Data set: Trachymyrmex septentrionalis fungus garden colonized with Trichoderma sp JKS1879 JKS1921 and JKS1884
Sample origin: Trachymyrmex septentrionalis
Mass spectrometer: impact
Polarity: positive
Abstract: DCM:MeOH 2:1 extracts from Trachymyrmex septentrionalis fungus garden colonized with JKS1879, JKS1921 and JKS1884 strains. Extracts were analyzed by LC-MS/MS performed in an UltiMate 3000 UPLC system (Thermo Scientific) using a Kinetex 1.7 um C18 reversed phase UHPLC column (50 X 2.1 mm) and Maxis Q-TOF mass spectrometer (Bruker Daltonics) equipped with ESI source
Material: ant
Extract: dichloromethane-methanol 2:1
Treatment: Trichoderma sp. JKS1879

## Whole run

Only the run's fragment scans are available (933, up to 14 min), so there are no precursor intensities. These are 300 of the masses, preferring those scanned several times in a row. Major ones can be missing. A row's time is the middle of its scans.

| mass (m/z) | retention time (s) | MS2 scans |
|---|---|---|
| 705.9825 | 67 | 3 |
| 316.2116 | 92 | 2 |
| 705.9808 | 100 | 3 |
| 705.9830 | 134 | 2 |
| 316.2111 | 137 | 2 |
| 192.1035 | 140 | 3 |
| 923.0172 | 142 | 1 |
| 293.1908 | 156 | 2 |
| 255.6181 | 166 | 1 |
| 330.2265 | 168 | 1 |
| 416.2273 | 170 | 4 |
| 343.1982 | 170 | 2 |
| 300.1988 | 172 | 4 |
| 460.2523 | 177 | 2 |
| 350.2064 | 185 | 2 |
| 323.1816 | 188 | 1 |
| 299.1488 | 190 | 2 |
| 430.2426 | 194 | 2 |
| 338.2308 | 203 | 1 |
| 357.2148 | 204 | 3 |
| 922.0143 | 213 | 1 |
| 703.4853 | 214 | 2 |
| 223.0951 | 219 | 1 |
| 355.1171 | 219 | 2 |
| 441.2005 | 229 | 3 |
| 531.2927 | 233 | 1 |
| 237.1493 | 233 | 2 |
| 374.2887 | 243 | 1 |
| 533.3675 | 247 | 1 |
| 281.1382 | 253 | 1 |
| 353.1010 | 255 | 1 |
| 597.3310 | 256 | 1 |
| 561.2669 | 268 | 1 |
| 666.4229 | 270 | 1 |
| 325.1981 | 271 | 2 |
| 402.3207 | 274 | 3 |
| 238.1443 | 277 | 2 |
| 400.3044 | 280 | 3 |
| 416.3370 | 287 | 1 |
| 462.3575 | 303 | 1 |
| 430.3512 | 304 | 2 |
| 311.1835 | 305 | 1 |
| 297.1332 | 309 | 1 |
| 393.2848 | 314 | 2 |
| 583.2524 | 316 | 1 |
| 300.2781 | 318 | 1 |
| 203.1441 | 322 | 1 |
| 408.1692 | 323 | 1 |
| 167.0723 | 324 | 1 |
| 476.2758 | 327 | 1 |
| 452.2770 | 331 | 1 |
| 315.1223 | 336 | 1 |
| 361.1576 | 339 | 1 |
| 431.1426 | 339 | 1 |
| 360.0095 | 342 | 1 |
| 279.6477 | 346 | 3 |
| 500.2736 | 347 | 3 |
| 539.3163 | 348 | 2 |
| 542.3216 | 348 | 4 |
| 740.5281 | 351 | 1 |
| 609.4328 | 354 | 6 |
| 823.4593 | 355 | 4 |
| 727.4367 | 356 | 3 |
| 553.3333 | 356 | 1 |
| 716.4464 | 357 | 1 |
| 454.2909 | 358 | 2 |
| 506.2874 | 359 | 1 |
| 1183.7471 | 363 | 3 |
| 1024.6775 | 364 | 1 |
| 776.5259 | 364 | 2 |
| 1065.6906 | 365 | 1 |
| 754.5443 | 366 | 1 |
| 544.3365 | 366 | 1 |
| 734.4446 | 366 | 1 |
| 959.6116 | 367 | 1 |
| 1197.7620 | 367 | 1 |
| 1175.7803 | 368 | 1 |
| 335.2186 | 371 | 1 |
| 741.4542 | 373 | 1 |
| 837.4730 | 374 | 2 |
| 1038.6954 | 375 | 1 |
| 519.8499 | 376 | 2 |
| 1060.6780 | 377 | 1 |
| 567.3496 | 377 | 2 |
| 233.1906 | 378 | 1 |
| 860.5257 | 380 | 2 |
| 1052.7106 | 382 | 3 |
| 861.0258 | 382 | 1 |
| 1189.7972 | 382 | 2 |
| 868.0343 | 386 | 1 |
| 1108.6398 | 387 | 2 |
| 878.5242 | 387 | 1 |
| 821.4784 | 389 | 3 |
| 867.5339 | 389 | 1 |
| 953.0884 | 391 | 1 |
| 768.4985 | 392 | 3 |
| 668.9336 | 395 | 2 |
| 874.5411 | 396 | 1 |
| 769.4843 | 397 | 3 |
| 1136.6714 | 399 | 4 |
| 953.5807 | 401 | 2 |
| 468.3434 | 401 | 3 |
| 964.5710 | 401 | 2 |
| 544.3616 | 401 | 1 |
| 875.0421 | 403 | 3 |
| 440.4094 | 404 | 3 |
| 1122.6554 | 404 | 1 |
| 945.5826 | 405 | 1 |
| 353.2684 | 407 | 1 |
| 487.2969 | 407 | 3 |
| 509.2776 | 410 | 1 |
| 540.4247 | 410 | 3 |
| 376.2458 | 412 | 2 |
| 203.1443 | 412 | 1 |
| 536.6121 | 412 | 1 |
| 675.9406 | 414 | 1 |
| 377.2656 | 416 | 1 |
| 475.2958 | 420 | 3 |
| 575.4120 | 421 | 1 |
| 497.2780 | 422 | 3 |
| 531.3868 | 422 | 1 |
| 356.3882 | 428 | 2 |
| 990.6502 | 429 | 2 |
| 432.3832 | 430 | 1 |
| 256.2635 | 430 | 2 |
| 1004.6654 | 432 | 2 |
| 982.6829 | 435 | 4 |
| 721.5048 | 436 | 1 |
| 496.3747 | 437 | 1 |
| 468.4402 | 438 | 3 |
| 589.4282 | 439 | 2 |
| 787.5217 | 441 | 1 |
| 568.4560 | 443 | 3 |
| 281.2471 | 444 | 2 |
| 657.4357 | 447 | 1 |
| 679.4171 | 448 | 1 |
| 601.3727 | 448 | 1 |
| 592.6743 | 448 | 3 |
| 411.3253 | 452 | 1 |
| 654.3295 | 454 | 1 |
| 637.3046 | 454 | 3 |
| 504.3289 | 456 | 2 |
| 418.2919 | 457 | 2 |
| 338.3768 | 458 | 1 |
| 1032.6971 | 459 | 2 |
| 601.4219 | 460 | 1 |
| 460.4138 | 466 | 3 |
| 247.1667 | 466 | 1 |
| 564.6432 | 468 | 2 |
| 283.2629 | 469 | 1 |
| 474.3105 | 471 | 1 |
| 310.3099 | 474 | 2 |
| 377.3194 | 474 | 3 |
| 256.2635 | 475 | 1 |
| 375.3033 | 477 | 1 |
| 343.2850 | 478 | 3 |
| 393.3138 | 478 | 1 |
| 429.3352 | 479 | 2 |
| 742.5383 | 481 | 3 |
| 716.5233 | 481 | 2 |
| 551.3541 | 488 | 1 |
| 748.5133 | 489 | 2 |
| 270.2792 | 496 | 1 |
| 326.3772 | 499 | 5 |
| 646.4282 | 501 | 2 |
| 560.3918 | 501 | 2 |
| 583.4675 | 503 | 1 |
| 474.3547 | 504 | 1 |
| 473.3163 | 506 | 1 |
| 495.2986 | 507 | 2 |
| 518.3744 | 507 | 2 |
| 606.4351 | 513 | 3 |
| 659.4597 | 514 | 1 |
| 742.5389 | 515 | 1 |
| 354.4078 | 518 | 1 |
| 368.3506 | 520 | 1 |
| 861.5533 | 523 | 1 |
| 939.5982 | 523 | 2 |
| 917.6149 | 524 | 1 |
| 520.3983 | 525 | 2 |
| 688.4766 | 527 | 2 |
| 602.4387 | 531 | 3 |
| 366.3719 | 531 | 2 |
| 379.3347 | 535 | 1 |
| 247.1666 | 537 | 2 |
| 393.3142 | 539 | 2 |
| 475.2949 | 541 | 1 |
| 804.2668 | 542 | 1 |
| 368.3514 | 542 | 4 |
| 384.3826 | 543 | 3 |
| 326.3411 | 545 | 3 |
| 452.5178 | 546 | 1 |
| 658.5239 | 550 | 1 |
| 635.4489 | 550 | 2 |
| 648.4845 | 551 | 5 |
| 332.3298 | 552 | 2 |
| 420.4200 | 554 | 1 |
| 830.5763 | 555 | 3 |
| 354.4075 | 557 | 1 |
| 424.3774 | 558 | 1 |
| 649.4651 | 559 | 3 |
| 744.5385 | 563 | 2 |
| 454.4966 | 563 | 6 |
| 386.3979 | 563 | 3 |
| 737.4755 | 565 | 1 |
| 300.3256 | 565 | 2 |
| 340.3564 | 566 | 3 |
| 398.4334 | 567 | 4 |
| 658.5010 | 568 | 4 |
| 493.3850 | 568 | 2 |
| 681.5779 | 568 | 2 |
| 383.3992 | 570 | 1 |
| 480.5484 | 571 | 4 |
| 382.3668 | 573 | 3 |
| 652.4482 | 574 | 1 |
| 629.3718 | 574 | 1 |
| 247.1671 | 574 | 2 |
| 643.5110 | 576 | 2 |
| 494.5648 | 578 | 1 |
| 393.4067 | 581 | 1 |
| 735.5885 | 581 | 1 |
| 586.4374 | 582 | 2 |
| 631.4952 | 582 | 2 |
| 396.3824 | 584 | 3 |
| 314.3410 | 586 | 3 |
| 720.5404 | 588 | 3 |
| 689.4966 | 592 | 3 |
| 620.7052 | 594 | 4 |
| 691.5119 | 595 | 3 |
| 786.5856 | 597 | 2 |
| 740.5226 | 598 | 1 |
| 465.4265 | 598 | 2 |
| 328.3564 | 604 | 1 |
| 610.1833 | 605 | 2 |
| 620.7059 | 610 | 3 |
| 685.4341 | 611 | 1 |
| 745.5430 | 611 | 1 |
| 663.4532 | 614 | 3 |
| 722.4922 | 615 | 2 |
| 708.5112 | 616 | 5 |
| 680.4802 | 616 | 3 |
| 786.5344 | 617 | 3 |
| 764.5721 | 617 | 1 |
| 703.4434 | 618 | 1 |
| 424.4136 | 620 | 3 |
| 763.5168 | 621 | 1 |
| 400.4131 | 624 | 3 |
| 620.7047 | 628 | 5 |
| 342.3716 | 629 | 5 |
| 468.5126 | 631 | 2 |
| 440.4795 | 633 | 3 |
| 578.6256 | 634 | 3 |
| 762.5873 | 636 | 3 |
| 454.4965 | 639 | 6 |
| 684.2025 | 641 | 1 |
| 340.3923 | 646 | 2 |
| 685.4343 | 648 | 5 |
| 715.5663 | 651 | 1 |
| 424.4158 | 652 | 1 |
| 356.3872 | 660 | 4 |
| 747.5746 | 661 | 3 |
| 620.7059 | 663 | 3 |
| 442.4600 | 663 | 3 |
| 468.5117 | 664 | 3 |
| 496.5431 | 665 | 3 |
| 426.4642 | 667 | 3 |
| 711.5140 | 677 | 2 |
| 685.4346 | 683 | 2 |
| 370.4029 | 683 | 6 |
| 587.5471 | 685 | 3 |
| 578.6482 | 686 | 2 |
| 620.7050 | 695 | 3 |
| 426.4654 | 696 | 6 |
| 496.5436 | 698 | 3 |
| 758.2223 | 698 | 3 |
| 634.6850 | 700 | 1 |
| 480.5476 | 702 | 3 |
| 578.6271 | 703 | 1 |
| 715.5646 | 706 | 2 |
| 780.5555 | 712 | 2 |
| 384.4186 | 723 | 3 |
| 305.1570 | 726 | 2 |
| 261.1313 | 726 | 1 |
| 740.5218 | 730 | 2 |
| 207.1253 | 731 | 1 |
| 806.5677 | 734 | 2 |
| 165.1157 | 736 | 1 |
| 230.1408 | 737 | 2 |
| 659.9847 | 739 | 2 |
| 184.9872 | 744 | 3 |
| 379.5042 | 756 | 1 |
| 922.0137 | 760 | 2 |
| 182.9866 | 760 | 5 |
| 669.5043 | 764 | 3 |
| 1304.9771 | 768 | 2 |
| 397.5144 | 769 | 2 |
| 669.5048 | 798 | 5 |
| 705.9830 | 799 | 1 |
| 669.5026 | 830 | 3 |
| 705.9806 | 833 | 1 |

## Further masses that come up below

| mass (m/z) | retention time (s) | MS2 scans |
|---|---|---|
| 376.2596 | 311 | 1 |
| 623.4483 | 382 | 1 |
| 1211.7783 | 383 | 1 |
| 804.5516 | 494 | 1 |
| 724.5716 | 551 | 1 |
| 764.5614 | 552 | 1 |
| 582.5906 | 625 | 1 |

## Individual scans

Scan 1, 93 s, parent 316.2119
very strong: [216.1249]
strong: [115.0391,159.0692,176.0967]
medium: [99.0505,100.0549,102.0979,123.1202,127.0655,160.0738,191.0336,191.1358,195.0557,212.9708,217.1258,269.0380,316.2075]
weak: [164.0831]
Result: Tentatively COC(=O)CCC(=O)OCCN1C(C)(C)CC(O)CC1(C)C (C16H29NO5, [M+H]+). A better scan would help confirm this.
Peak formulas, by exact mass:
m/z 115.0391 C5H7O3+
m/z 159.0692 C10H9NO+•
m/z 216.1249 C10H18NO4+
Structure candidates for C16H29NO5 [M+H]+, most likely first:
COC(=O)CCC(=O)OCCN1C(C)(C)CC(O)CC1(C)C 0.67
C=C(CC(=O)OC)OOCCN1C(C)(C)CC(O)CC1(C)C 0.03
other 0.30

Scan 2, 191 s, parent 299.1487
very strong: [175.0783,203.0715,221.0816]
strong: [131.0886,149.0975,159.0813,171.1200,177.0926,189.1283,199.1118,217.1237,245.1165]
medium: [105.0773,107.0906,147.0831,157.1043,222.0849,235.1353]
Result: Hydroheptilidic-acid, C15H22O6, [M+H]+, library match (level 2). SMILES C1(C(C)C)CCC2(O)COC(=O)C2C1C=C(CO)C(=O)O.
Peak formulas, by exact mass:
m/z 149.0975 C10H13O+
m/z 159.0813 C11H11O+
m/z 177.0926 C11H13O2+
m/z 189.1283 C13H17O+
m/z 199.1118 C14H15O+
m/z 203.0715 C12H11O3+
m/z 217.1237 C14H17O2+
m/z 221.0816 C12H13O4+
m/z 235.1353 C14H19O3+

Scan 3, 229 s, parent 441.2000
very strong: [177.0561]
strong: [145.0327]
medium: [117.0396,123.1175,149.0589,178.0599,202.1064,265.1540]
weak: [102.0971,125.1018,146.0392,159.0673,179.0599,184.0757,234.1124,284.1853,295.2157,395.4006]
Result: Likely Diferuloyl putrescine, COc1cc(C=CC(=O)NCCCCNC(=O)C=Cc2ccc(O)c(OC)c2)ccc1O (C24H28N2O6, [M+H]+). Class: Cinnamic acids and derivatives.
Peak formulas, by exact mass:
m/z 123.1175 C9H15+
m/z 177.0561 C10H9O3+ feruloyl acylium
Structure candidates for C24H28N2O6 [M+H]+, most likely first:
Diferuloyl putrescine, COc1cc(C=CC(=O)NCCCCNC(=O)C=Cc2ccc(O)c(OC)c2)ccc1O 0.88
other 0.12

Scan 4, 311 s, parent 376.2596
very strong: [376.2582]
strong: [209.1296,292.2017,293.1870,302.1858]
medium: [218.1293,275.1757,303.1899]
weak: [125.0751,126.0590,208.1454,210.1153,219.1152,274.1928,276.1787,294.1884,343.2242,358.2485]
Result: Likely CC(C)(C)C(=O)Nc1cc(NC(=O)C(C)(C)C)cc(NC(=O)C(C)(C)C)c1 (C21H33N3O3, [M+H]+).
Peak formulas, by exact mass:
m/z 208.1454 C11H18N3O+
m/z 209.1296 C11H17N2O2+
m/z 218.1293 C12H16N3O+
m/z 219.1152 C12H15N2O2+
m/z 275.1757 C16H23N2O2+ from *c1cc(NC(=O)C(C)(C)C)cc(NC(=O)C(C)(C)C)c1
m/z 292.2017 C16H26N3O2+ from *Nc1cc(NC(=O)C(C)(C)C)cc(NC(=O)C(C)(C)C)c1
m/z 293.1870 C16H25N2O3+
m/z 302.1858 C17H24N3O2+
m/z 358.2485 C21H32N3O2+
m/z 376.2582 precursor
Structure candidates for C21H33N3O3 [M+H]+, most likely first:
CC(C)(C)C(=O)Nc1cc(NC(=O)C(C)(C)C)cc(NC(=O)C(C)(C)C)c1 0.70
other 0.30

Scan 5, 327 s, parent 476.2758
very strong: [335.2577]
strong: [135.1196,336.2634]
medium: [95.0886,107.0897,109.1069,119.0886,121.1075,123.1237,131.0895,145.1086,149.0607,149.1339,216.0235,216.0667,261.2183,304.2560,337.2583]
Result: Fragments are those of a lysophosphatidylethanolamine. Mass fits LPE 18:3, C23H42NO7P, as [M+H]+. Double-bond position and branching are not determined.
Peak formulas, by exact mass:
m/z 149.0607 C9H9O2+
m/z 149.1339 C11H17+
m/z 216.0667 C12H10NO3+
m/z 335.2577 C21H35O3+

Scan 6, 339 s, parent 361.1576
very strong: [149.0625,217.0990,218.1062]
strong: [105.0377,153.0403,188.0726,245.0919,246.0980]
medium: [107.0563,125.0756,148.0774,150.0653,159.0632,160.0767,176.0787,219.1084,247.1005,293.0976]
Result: Likely Fusaperazine E, CSC1C(=O)N(C)C(=Cc2ccc(OCC=C(C)C)cc2)C(=O)N1C or a close isomer (C19H24N2O3S, [M+H]+). Class: Carboxylic acids and derivatives.
Peak formulas, by exact mass:
m/z 105.0377 C4H9OS+
m/z 148.0774 C9H10NO+
m/z 160.0767 C10H10NO+
m/z 188.0726 C11H10NO2+
m/z 217.0990 C12H13N2O2+
m/z 218.1062 C12H14N2O2+•
m/z 245.0919 C13H13N2O3+
m/z 246.0980 C14H16NOS+
m/z 293.0976 C14H17N2O3S+
Structure candidates for C19H24N2O3S [M+H]+, most likely first:
Fusaperazine E, CSC1C(=O)N(C)C(=Cc2ccc(OCC=C(C)C)cc2)C(=O)N1C 0.48
other 0.52

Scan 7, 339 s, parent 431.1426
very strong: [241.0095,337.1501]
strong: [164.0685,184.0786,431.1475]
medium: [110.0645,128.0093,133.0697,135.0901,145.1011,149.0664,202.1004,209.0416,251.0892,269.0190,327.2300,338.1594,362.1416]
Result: [M+Na]+ of C20H28N2O3S2; a weak lead is bis(methylthio)silvatin, CSC1C(=O)N(C)C(Cc2ccc(OCC=C(C)C)cc2)(SC)C(=O)N1C or something close to it. Class: Carboxylic acids and derivatives. A better scan would help confirm this.
Peak formulas, by exact mass:
m/z 133.0697 C6H13OS+
m/z 135.0901 C6H12N2Na+
m/z 145.1011 C11H13+
m/z 164.0685 C7H11NNaO2+
m/z 269.0190 C12H10N2NaS2+
m/z 338.1594 C19H25NNaOS+
m/z 431.1475 precursor

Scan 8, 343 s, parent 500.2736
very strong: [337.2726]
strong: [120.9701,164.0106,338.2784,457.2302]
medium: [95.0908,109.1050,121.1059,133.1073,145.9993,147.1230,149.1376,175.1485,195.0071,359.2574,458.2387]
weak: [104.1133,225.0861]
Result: Probably LPE 18:2, C23H44NO7P, as [M+Na]+.
Peak formulas, by exact mass:
m/z 120.9701 C2H2O4P+
m/z 145.9993 C2H6NNaO3P+
m/z 175.1485 C13H19+
m/z 337.2726 C19H38NaO3+
m/z 359.2574 C21H36NaO3+

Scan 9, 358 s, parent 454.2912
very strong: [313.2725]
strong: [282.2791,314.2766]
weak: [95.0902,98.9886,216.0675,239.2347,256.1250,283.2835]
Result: Fragments are those of a lysophosphatidylethanolamine. Mass fits LPE 16:0, C21H44NO7P, as [M+H]+.
Peak formulas, by exact mass:
m/z 282.2791 C18H36NO+

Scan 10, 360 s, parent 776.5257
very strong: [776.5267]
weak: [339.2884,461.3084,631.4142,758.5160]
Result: [M+Na]+ of C38H71N7O8; a weak lead is Hypocrin NPDG C, CCCCCCCC(=O)NC(C)(C)C(=O)NCC(=O)NC(CC(C)C)C(=O)NC(C)(C)C(=O)NCC(=O)NC(C(=O)NC(CO)CC(C)C)C(C)CC or something close to it. Another ion of the same compound would help confirm this.
Peak formulas, by exact mass:
m/z 758.5160 C38H69N7NaO7+
m/z 776.5267 precursor

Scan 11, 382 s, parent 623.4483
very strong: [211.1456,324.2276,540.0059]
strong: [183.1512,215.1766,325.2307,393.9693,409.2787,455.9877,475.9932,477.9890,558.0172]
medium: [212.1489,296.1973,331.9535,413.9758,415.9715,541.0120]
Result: [M+H]+ of C32H58N6O6; a weak lead is CCC(C)C(NC(=O)C1CCCN1)C(=O)NC(CC(C)C)C(=O)NC(C)(C)C(=O)N1CCCC1C(=O)NC(CO)CC(C)C or something close to it.
Peak formulas, by exact mass:
m/z 183.1512 C10H19N2O+
m/z 211.1456 C11H19N2O2+
m/z 215.1766 C11H23N2O2+
m/z 296.1973 C15H26N3O3+
m/z 409.2787 C16H37N6O6+
Structure candidates for C32H58N6O6 [M+H]+, most likely first:
CCC(C)C(NC(=O)C1CCCN1)C(=O)NC(CC(C)C)C(=O)NC(C)(C)C(=O)N1CCCC1C(=O)NC(CO)CC(C)C 0.20
other 0.80

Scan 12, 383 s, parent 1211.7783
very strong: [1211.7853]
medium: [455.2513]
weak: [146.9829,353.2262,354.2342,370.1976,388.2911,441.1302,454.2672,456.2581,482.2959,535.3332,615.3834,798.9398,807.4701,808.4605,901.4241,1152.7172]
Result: [M+Na]+ of C59H104N12O13; a weak lead is Trichorozin-IV, CCC(C)C(NC(=O)C(CCC(N)=O)NC(=O)C(C)(C)NC(C)=O)C(=O)NC(CC(C)C)C(=O)NC(C)(C)C(=O)N1CCCC1C(=O)NC(C(=O)NC(CC(C)C)C(=O)NC(C)(C)C(=O)N1CCCC1C(=O)NC(CO)CC(C)C)C(C)CC or something close to it. Another ion of the same compound would help confirm this.
Peak formulas, by exact mass:
m/z 901.4241 C37H58N12NaO13+
m/z 1152.7172 C57H97N10NaO13+•
m/z 1211.7853 precursor

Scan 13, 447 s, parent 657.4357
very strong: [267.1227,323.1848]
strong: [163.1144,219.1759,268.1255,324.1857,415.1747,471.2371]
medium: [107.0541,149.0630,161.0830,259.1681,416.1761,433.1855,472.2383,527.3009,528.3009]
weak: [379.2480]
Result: Tentatively CC(C)(C)c1cc(CCC(=O)OCC(CO)(CO)COC(=O)CCc2cc(C(C)(C)C)c(O)c(C(C)(C)C)c2)cc(C(C)(C)C)c1O (C39H60O8, [M+H]+).
Peak formulas, by exact mass:
m/z 161.0830 C7H13O4+
m/z 219.1759 C15H23O+
m/z 267.1227 C14H19O5+
m/z 323.1848 C18H27O5+
m/z 415.1747 C23H27O7+
m/z 433.1855 C23H29O8+
m/z 471.2371 C27H35O7+
m/z 527.3009 C31H43O7+
Structure candidates for C39H60O8 [M+H]+, most likely first:
CC(C)(C)c1cc(CCC(=O)OCC(CO)(CO)COC(=O)CCc2cc(C(C)(C)C)c(O)c(C(C)(C)C)c2)cc(C(C)(C)C)c1O 0.65
CC(C)(C)c1cc(CCC(=O)OCC(C)(COC(=O)CCc2cc(C(C)(C)C)c(O)c(C(C)(C)C)c2)C(O)O)cc(C(C)(C)C)c1O 0.07
other 0.28

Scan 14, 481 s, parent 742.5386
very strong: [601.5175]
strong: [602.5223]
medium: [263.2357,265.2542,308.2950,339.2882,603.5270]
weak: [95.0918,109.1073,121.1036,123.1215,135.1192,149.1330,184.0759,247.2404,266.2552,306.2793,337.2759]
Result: Lipid: PE 36:3 (C41H76NO8P, [M+H]+). Only the total of carbons and double bonds is known.
Peak formulas, by exact mass:
m/z 265.2542 C18H33O+
m/z 308.2950 C20H38NO+

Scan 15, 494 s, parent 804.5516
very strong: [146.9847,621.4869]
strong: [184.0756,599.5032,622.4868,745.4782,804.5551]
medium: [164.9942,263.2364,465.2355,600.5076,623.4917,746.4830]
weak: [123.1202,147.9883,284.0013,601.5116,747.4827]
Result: A weak lead: PC 36:4, C44H80NO8P, [M+Na]+.
Peak formulas, by exact mass:
m/z 146.9847 C4H4O4P+
m/z 164.9942 C2H7NaO5P+
m/z 745.4782 C41H71NaO8P+
m/z 804.5551 precursor

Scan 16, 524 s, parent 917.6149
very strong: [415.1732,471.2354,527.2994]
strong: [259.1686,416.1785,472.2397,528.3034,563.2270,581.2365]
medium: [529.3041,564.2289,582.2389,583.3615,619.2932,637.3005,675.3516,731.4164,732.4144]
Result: Tentatively CC(C)(C)c1cc(CCC(=O)OCC(CO)(COC(=O)CCc2cc(C(C)(C)C)c(O)c(C(C)(C)C)c2)COC(=O)CCc2cc(C(C)(C)C)c(O)c(C(C)(C)C)c2)cc(C(C)(C)C)c1O (C56H84O10, [M+H]+). A better scan would help confirm this.
Peak formulas, by exact mass:
m/z 415.1732 C30H23O2+
m/z 471.2354 C34H31O2+
m/z 527.2994 C31H43O7+
m/z 563.2270 C32H35O9+
m/z 583.3615 C35H51O7+
m/z 619.2932 C36H43O9+
m/z 637.3005 C36H45O10+
m/z 675.3516 C40H51O9+
m/z 731.4164 C44H59O9+
Structure candidates for C56H84O10 [M+H]+, most likely first:
CC(C)(C)c1cc(CCC(=O)OCC(CO)(COC(=O)CCc2cc(C(C)(C)C)c(O)c(C(C)(C)C)c2)COC(=O)CCc2cc(C(C)(C)C)c(O)c(C(C)(C)C)c2)cc(C(C)(C)C)c1O 0.68
other 0.32

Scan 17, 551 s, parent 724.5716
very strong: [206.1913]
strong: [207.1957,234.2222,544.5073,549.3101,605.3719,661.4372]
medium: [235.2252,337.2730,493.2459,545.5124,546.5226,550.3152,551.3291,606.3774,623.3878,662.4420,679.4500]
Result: A weak lead: HexCer 36:3;O2, C42H77NO8, [M+H]+.
Peak formulas, by exact mass:
m/z 206.1913 C14H24N+
m/z 234.2222 C16H28N+
m/z 337.2730 C21H37O3+

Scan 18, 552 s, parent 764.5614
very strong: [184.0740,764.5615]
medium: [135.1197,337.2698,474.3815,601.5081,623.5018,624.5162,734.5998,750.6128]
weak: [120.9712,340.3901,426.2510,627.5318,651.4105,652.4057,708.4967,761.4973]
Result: Level 3: PC O-36:6 | C44H78NO7P | [M+H]+. Only the total of carbons and double bonds is known.
Peak formulas, by exact mass:
m/z 184.0740 C5H15NO4P+
m/z 624.5162 C37H71NO4P+
m/z 708.4967 C40H71NO7P+
m/z 764.5615 precursor

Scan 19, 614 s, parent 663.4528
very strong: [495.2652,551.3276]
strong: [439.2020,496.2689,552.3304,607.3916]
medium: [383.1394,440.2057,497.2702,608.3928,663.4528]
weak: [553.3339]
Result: Tris(2,4-di-tert-butylphenyl)phosphate, C42H63O4P, [M+H]+, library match (level 2). SMILES CC(C)(C)c1ccc(OP(=O)(Oc2ccc(C(C)(C)C)cc2C(C)(C)C)Oc2ccc(C(C)(C)C)cc2C(C)(C)C)c(C(C)(C)C)c1 Regioisomers cannot be ruled out by MS2.
Peak formulas, by exact mass:
m/z 495.2652 C30H40O4P+
m/z 551.3276 C34H48O4P+
m/z 607.3916 C38H56O4P+
m/z 663.4528 precursor

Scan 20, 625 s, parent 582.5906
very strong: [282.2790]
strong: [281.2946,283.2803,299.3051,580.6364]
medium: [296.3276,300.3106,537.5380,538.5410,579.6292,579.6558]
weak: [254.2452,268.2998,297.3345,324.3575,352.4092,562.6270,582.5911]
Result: [M+NH4]+ of C36H72N2O2; a weak lead is N-[2-(hexadecanoylamino)ethyl]octadecanamide, CCCCCCCCCCCCCCCCCC(=O)NCCNC(=O)CCCCCCCCCCCCCCC or something close to it. A better scan would help confirm this.
Peak formulas, by exact mass:
m/z 281.2946 C18H37N2+
m/z 282.2790 C18H36NO+
m/z 299.3051 C18H39N2O+
m/z 537.5380 C34H69N2O2+
m/z 582.5911 precursor

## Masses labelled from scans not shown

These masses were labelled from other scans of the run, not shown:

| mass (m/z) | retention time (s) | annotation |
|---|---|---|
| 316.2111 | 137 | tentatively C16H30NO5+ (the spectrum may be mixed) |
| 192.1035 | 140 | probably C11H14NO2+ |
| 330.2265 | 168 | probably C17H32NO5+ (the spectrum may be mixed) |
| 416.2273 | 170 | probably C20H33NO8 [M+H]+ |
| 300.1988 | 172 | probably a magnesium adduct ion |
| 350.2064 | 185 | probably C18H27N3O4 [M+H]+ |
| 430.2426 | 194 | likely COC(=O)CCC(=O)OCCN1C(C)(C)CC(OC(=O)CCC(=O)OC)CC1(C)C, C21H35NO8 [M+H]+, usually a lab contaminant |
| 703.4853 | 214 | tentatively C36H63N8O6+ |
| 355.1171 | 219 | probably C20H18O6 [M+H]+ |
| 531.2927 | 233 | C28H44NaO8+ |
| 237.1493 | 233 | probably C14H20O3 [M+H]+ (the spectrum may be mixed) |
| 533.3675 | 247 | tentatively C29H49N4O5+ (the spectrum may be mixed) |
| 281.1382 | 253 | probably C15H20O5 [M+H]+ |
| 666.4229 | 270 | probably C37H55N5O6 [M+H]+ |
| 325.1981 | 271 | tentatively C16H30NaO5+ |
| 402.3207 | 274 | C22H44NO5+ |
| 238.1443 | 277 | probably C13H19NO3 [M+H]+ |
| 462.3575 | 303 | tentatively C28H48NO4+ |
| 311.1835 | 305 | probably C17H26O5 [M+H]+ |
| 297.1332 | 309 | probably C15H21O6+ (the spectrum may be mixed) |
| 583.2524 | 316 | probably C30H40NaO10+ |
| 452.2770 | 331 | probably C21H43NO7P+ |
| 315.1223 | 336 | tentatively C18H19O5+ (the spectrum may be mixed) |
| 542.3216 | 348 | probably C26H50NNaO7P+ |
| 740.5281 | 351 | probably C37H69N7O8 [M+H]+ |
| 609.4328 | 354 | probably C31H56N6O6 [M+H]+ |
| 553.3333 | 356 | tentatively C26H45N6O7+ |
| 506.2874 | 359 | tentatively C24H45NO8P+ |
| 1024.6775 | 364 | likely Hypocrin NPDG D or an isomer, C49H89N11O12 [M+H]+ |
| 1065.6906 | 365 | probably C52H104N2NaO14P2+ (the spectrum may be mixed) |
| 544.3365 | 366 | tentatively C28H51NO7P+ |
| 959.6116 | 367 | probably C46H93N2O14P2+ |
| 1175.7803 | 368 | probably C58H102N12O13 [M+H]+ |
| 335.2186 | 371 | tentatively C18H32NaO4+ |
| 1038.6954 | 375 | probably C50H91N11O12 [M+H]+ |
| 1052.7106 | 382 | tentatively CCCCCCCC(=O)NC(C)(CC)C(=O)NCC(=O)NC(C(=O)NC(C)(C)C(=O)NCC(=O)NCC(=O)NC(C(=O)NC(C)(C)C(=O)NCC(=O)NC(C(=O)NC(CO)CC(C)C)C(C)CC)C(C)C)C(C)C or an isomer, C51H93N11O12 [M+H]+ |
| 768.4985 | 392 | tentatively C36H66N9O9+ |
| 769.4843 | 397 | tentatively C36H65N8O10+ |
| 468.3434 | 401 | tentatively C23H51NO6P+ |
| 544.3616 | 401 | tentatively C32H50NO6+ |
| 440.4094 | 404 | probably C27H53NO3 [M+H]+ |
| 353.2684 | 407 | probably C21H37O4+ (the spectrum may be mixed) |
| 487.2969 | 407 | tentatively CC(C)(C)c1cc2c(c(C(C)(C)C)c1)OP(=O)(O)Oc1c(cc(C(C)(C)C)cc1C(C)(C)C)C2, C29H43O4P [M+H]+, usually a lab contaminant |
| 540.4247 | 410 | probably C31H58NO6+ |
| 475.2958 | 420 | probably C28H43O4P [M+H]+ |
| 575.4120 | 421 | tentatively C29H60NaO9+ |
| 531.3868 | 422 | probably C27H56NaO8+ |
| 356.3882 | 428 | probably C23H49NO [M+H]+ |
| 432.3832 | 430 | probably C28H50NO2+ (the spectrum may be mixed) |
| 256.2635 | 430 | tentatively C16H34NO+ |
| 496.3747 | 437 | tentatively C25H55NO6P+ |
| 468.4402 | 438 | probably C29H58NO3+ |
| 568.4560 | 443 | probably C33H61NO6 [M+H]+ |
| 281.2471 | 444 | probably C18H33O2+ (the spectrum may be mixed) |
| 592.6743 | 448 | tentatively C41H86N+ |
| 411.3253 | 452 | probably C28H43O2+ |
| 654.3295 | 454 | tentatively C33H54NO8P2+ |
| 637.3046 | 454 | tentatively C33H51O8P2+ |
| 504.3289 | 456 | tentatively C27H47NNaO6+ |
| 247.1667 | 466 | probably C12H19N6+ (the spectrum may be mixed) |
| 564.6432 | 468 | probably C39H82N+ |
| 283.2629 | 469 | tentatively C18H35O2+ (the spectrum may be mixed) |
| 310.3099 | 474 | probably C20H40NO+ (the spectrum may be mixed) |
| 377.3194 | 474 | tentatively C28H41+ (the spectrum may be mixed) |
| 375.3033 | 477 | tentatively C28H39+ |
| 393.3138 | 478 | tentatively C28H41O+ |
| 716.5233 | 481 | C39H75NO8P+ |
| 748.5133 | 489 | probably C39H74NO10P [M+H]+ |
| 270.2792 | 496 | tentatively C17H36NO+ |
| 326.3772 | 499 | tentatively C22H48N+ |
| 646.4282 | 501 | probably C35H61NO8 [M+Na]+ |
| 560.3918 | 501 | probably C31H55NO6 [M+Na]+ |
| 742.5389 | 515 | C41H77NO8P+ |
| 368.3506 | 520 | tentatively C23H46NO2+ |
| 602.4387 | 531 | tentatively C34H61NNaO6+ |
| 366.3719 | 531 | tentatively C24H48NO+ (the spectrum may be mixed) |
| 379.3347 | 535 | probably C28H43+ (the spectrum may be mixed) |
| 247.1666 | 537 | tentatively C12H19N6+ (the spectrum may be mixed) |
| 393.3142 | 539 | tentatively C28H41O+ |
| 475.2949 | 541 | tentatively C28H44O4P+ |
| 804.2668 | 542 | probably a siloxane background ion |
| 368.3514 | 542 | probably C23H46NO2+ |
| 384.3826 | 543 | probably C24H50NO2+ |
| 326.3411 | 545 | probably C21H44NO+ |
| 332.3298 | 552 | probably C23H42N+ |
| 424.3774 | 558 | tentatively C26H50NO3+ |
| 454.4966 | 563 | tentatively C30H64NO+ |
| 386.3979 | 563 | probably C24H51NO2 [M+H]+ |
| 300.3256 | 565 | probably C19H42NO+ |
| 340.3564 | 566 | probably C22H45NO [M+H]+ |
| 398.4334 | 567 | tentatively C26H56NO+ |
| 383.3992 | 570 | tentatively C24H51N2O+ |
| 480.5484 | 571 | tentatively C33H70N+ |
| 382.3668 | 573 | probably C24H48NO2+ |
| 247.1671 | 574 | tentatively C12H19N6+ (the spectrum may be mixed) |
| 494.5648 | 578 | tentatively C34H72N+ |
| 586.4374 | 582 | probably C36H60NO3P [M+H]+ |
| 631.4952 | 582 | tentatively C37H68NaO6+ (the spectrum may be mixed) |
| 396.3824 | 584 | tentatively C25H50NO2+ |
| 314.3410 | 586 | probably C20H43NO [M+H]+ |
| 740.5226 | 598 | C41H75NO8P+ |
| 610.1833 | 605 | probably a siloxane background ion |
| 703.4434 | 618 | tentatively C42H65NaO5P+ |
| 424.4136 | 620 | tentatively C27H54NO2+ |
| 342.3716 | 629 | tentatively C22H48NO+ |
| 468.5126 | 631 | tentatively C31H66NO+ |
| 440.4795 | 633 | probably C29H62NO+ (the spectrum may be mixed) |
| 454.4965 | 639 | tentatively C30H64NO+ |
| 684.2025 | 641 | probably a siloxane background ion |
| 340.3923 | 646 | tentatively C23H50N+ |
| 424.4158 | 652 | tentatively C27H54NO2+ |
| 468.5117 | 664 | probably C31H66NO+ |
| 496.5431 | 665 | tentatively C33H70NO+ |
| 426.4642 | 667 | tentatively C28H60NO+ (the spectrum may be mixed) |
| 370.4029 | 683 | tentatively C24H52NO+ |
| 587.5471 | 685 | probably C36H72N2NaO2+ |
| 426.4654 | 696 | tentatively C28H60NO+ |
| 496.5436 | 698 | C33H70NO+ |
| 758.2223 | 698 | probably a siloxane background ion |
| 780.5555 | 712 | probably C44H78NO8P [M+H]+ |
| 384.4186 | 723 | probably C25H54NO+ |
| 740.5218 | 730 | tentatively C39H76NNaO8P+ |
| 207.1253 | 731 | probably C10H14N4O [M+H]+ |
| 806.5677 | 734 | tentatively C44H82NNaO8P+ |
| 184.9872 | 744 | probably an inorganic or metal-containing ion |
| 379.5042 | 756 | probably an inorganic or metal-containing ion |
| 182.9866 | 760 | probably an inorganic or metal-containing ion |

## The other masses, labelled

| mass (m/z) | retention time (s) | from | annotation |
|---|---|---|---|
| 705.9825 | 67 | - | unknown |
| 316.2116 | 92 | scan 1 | tentatively COC(=O)CCC(=O)OCCN1C(C)(C)CC(O)CC1(C)C, C16H29NO5 [M+H]+, usually a lab contaminant |
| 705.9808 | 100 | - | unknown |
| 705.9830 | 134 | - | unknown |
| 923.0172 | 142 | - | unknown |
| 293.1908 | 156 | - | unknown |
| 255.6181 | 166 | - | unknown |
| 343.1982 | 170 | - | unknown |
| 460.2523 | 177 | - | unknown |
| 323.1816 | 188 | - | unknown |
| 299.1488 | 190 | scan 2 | putatively Hydroheptilidic-acid, C15H22O6 [M+H]+ |
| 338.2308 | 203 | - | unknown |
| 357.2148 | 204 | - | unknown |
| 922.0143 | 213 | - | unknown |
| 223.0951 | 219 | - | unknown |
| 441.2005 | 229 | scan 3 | likely Diferuloyl putrescine, C24H28N2O6 [M+H]+ |
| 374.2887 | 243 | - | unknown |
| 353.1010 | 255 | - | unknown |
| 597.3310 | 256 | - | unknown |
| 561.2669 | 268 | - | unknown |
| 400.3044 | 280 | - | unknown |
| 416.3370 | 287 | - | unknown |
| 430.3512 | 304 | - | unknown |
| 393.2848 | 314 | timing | probably [M+NH4]+ of the molecule that gives 376.2596 (C21H33N3O3), usually a lab contaminant |
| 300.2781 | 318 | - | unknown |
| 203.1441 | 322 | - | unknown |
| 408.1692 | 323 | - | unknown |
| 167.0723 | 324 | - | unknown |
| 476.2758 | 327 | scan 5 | LPE 18:3, C23H42NO7P [M+H]+ |
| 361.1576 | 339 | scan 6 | likely Fusaperazine E or an isomer, C19H24N2O3S [M+H]+ |
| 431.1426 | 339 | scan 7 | tentatively bis(methylthio)silvatin or an isomer, C20H28N2O3S2 [M+Na]+ |
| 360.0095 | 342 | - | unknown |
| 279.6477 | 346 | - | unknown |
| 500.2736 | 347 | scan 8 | likely LPE 18:2, C23H44NO7P [M+Na]+ |
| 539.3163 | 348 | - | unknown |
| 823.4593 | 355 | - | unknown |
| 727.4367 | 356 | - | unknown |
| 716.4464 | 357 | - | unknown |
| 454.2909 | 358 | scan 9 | LPE 16:0, C21H44NO7P [M+H]+ |
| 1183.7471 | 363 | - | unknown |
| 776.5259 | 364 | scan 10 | tentatively Hypocrin NPDG C or an isomer, C38H71N7O8 [M+Na]+ |
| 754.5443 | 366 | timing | probably [M+H]+ of the molecule that gives 776.5259 (tentatively Hypocrin NPDG C or an isomer) |
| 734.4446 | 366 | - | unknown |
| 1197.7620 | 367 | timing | probably [M+Na]+ of the molecule that gives 1175.7803 (C58H102N12O13) |
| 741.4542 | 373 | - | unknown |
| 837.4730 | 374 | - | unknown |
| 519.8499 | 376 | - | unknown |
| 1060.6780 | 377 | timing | probably [M+Na]+ of the molecule that gives 1038.6954 (C50H91N11O12) |
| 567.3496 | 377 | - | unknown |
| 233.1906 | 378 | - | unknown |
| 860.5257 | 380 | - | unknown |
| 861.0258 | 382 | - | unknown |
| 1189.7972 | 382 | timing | probably [M+H]+ of the molecule that gives 1211.7783 (tentatively Trichorozin-IV or an isomer) |
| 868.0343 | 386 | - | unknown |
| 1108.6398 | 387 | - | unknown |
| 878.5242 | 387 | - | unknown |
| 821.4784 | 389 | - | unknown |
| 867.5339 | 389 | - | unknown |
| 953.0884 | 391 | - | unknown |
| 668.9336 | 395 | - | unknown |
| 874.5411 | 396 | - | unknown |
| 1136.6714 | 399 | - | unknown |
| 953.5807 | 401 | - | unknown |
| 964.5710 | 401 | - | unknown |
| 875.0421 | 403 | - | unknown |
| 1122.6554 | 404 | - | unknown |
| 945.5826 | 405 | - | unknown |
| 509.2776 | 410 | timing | probably [M+Na]+ of the molecule that gives 487.2969 (C29H43O4P), usually a lab contaminant |
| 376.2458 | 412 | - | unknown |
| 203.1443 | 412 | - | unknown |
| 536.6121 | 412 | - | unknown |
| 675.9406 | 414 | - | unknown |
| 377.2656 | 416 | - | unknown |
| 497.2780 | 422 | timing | probably [M+Na]+ of the molecule that gives 475.2958 (C28H43O4P) |
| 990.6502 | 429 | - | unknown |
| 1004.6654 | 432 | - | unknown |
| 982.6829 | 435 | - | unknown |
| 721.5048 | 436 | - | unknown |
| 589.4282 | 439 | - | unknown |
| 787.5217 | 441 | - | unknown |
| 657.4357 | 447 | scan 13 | tentatively CC(C)(C)c1cc(CCC(=O)OCC(CO)(CO)COC(=O)CCc2cc(C(C)(C)C)c(O)c(C(C)(C)C)c2)cc(C(C)(C)C)c1O, C39H60O8 [M+H]+, usually a lab contaminant |
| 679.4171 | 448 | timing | probably [M+Na]+ of the molecule that gives 657.4357 (C39H60O8), usually a lab contaminant |
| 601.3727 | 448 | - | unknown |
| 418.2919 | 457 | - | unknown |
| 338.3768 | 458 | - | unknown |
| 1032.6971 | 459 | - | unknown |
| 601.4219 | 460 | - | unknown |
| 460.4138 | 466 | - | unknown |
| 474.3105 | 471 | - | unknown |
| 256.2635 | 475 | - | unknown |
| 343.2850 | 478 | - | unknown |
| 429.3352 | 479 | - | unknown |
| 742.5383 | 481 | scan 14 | PE 36:3, C41H76NO8P [M+H]+ |
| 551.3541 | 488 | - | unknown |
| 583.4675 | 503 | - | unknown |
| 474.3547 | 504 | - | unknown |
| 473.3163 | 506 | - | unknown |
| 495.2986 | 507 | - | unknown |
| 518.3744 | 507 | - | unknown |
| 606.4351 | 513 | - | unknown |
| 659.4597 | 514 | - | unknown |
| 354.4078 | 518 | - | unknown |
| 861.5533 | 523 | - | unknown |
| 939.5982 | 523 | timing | probably [M+Na]+ of the molecule that gives 917.6149 (C56H84O10), usually a lab contaminant |
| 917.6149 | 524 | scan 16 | tentatively CC(C)(C)c1cc(CCC(=O)OCC(CO)(COC(=O)CCc2cc(C(C)(C)C)c(O)c(C(C)(C)C)c2)COC(=O)CCc2cc(C(C)(C)C)c(O)c(C(C)(C)C)c2)cc(C(C)(C)C)c1O, C56H84O10 [M+H]+, usually a lab contaminant |
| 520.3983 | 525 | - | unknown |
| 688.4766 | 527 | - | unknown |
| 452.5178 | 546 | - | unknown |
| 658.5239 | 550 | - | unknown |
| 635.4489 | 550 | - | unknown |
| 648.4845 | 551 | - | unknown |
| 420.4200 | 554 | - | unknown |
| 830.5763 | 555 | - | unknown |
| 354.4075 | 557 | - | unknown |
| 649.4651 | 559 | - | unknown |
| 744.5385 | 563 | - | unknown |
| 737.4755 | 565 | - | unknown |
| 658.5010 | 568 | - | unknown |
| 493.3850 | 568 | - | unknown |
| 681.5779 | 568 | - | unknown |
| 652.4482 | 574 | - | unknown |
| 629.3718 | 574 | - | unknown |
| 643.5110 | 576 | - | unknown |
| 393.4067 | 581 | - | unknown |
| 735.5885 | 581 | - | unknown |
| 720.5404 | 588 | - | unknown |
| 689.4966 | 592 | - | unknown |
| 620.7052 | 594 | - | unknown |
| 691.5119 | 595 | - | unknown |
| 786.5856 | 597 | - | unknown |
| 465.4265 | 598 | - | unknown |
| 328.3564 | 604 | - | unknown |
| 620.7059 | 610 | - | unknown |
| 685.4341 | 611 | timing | probably [M+Na]+ of the molecule that gives 663.4532 (putatively Tris(2,4-di-tert-butylphenyl)phosphate), usually a lab contaminant |
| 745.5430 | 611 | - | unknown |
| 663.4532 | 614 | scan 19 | putatively Tris(2,4-di-tert-butylphenyl)phosphate, C42H63O4P [M+H]+, usually a lab contaminant |
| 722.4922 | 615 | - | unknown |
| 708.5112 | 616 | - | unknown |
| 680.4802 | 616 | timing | probably [M+NH4]+ of the molecule that gives 663.4532 (putatively Tris(2,4-di-tert-butylphenyl)phosphate), usually a lab contaminant |
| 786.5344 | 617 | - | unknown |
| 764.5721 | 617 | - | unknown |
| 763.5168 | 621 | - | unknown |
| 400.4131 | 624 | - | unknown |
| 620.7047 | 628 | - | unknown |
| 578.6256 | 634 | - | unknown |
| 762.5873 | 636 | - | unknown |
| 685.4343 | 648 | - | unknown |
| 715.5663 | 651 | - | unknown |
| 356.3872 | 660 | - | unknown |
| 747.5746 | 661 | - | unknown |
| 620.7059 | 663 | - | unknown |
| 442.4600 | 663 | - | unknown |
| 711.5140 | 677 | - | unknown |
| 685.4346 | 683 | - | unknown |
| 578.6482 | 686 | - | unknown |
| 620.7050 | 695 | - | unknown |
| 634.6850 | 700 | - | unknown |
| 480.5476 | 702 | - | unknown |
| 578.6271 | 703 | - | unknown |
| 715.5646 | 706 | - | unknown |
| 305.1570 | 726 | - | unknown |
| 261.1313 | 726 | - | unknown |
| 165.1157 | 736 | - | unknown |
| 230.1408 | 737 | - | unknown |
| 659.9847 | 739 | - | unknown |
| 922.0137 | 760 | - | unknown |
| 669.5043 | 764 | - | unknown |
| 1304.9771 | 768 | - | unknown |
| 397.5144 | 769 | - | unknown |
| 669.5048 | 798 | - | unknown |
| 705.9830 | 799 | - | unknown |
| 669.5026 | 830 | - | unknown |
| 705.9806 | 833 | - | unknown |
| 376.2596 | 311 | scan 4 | likely CC(C)(C)C(=O)Nc1cc(NC(=O)C(C)(C)C)cc(NC(=O)C(C)(C)C)c1, C21H33N3O3 [M+H]+, usually a lab contaminant |
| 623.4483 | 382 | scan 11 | tentatively CCC(C)C(NC(=O)C1CCCN1)C(=O)NC(CC(C)C)C(=O)NC(C)(C)C(=O)N1CCCC1C(=O)NC(CO)CC(C)C or an isomer, C32H58N6O6 [M+H]+ |
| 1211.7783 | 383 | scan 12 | tentatively Trichorozin-IV or an isomer, C59H104N12O13 [M+Na]+ |
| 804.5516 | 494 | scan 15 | tentatively PC 36:4, C44H80NO8P [M+Na]+ |
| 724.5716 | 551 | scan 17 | tentatively HexCer 36:3;O2, C42H77NO8 [M+H]+ |
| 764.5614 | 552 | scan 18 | PC O-36:6, C44H78NO7P [M+H]+ |
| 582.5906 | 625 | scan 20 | tentatively N-[2-(hexadecanoylamino)ethyl]octadecanamide or an isomer, C36H72N2O2 [M+NH4]+, usually a lab contaminant |

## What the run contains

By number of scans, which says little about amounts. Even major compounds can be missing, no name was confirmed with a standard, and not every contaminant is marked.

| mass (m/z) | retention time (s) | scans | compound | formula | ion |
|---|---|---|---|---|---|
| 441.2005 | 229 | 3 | likely Diferuloyl putrescine | C24H28N2O6 | [M+H]+ |
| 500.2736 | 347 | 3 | likely LPE 18:2 | C23H44NO7P | [M+Na]+ |
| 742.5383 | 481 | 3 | PE 36:3 | C41H76NO8P | [M+H]+ |
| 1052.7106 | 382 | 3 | tentatively CCCCCCCC(=O)NC(C)(CC)C(=O)NCC(=O)NC(C(=O)NC(C)(C)C(=O)NCC(=O)NCC(=O)NC(C(=O)NC(C)(C)C(=O)NCC(=O)NC(C(=O)NC(CO)CC(C)C)C(C)CC)C(C)C)C(C)C or an isomer | C51H93N11O12 | [M+H]+ |
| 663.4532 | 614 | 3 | putatively Tris(2,4-di-tert-butylphenyl)phosphate, usually a lab contaminant | C42H63O4P | [M+H]+ |
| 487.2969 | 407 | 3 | tentatively CC(C)(C)c1cc2c(c(C(C)(C)C)c1)OP(=O)(O)Oc1c(cc(C(C)(C)C)cc1C(C)(C)C)C2, usually a lab contaminant | C29H43O4P | [M+H]+ |
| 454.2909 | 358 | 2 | LPE 16:0 | C21H44NO7P | [M+H]+ |
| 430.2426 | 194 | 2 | likely COC(=O)CCC(=O)OCCN1C(C)(C)CC(OC(=O)CCC(=O)OC)CC1(C)C, usually a lab contaminant | C21H35NO8 | [M+H]+ |
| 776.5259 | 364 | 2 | tentatively Hypocrin NPDG C or an isomer | C38H71N7O8 | [M+Na]+ |
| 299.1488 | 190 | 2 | putatively Hydroheptilidic-acid | C15H22O6 | [M+H]+ |
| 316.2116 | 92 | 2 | tentatively COC(=O)CCC(=O)OCCN1C(C)(C)CC(O)CC1(C)C, usually a lab contaminant | C16H29NO5 | [M+H]+ |
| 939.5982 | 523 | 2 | tentatively CC(C)(C)c1cc(CCC(=O)OCC(CO)(COC(=O)CCc2cc(C(C)(C)C)c(O)c(C(C)(C)C)c2)COC(=O)CCc2cc(C(C)(C)C)c(O)c(C(C)(C)C)c2)cc(C(C)(C)C)c1O, usually a lab contaminant | C56H84O10 | probably [M+Na]+ |
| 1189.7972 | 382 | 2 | tentatively Trichorozin-IV or an isomer | C59H104N12O13 | probably [M+H]+ |
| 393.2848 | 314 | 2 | likely CC(C)(C)C(=O)Nc1cc(NC(=O)C(C)(C)C)cc(NC(=O)C(C)(C)C)c1, usually a lab contaminant | C21H33N3O3 | probably [M+NH4]+ |
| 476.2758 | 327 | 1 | LPE 18:3 | C23H42NO7P | [M+H]+ |
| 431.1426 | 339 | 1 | tentatively bis(methylthio)silvatin or an isomer | C20H28N2O3S2 | [M+Na]+ |
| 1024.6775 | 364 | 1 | likely Hypocrin NPDG D or an isomer | C49H89N11O12 | [M+H]+ |
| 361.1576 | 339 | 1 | likely Fusaperazine E or an isomer | C19H24N2O3S | [M+H]+ |
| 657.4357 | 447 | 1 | tentatively CC(C)(C)c1cc(CCC(=O)OCC(CO)(CO)COC(=O)CCc2cc(C(C)(C)C)c(O)c(C(C)(C)C)c2)cc(C(C)(C)C)c1O, usually a lab contaminant | C39H60O8 | [M+H]+ |
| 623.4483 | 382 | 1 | tentatively CCC(C)C(NC(=O)C1CCCN1)C(=O)NC(CC(C)C)C(=O)NC(C)(C)C(=O)N1CCCC1C(=O)NC(CO)CC(C)C or an isomer | C32H58N6O6 | [M+H]+ |
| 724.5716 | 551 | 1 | tentatively HexCer 36:3;O2 | C42H77NO8 | [M+H]+ |
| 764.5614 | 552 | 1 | PC O-36:6 | C44H78NO7P | [M+H]+ |
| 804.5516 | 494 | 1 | tentatively PC 36:4 | C44H80NO8P | [M+Na]+ |
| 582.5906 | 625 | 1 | tentatively N-[2-(hexadecanoylamino)ethyl]octadecanamide or an isomer, usually a lab contaminant | C36H72N2O2 | [M+NH4]+ |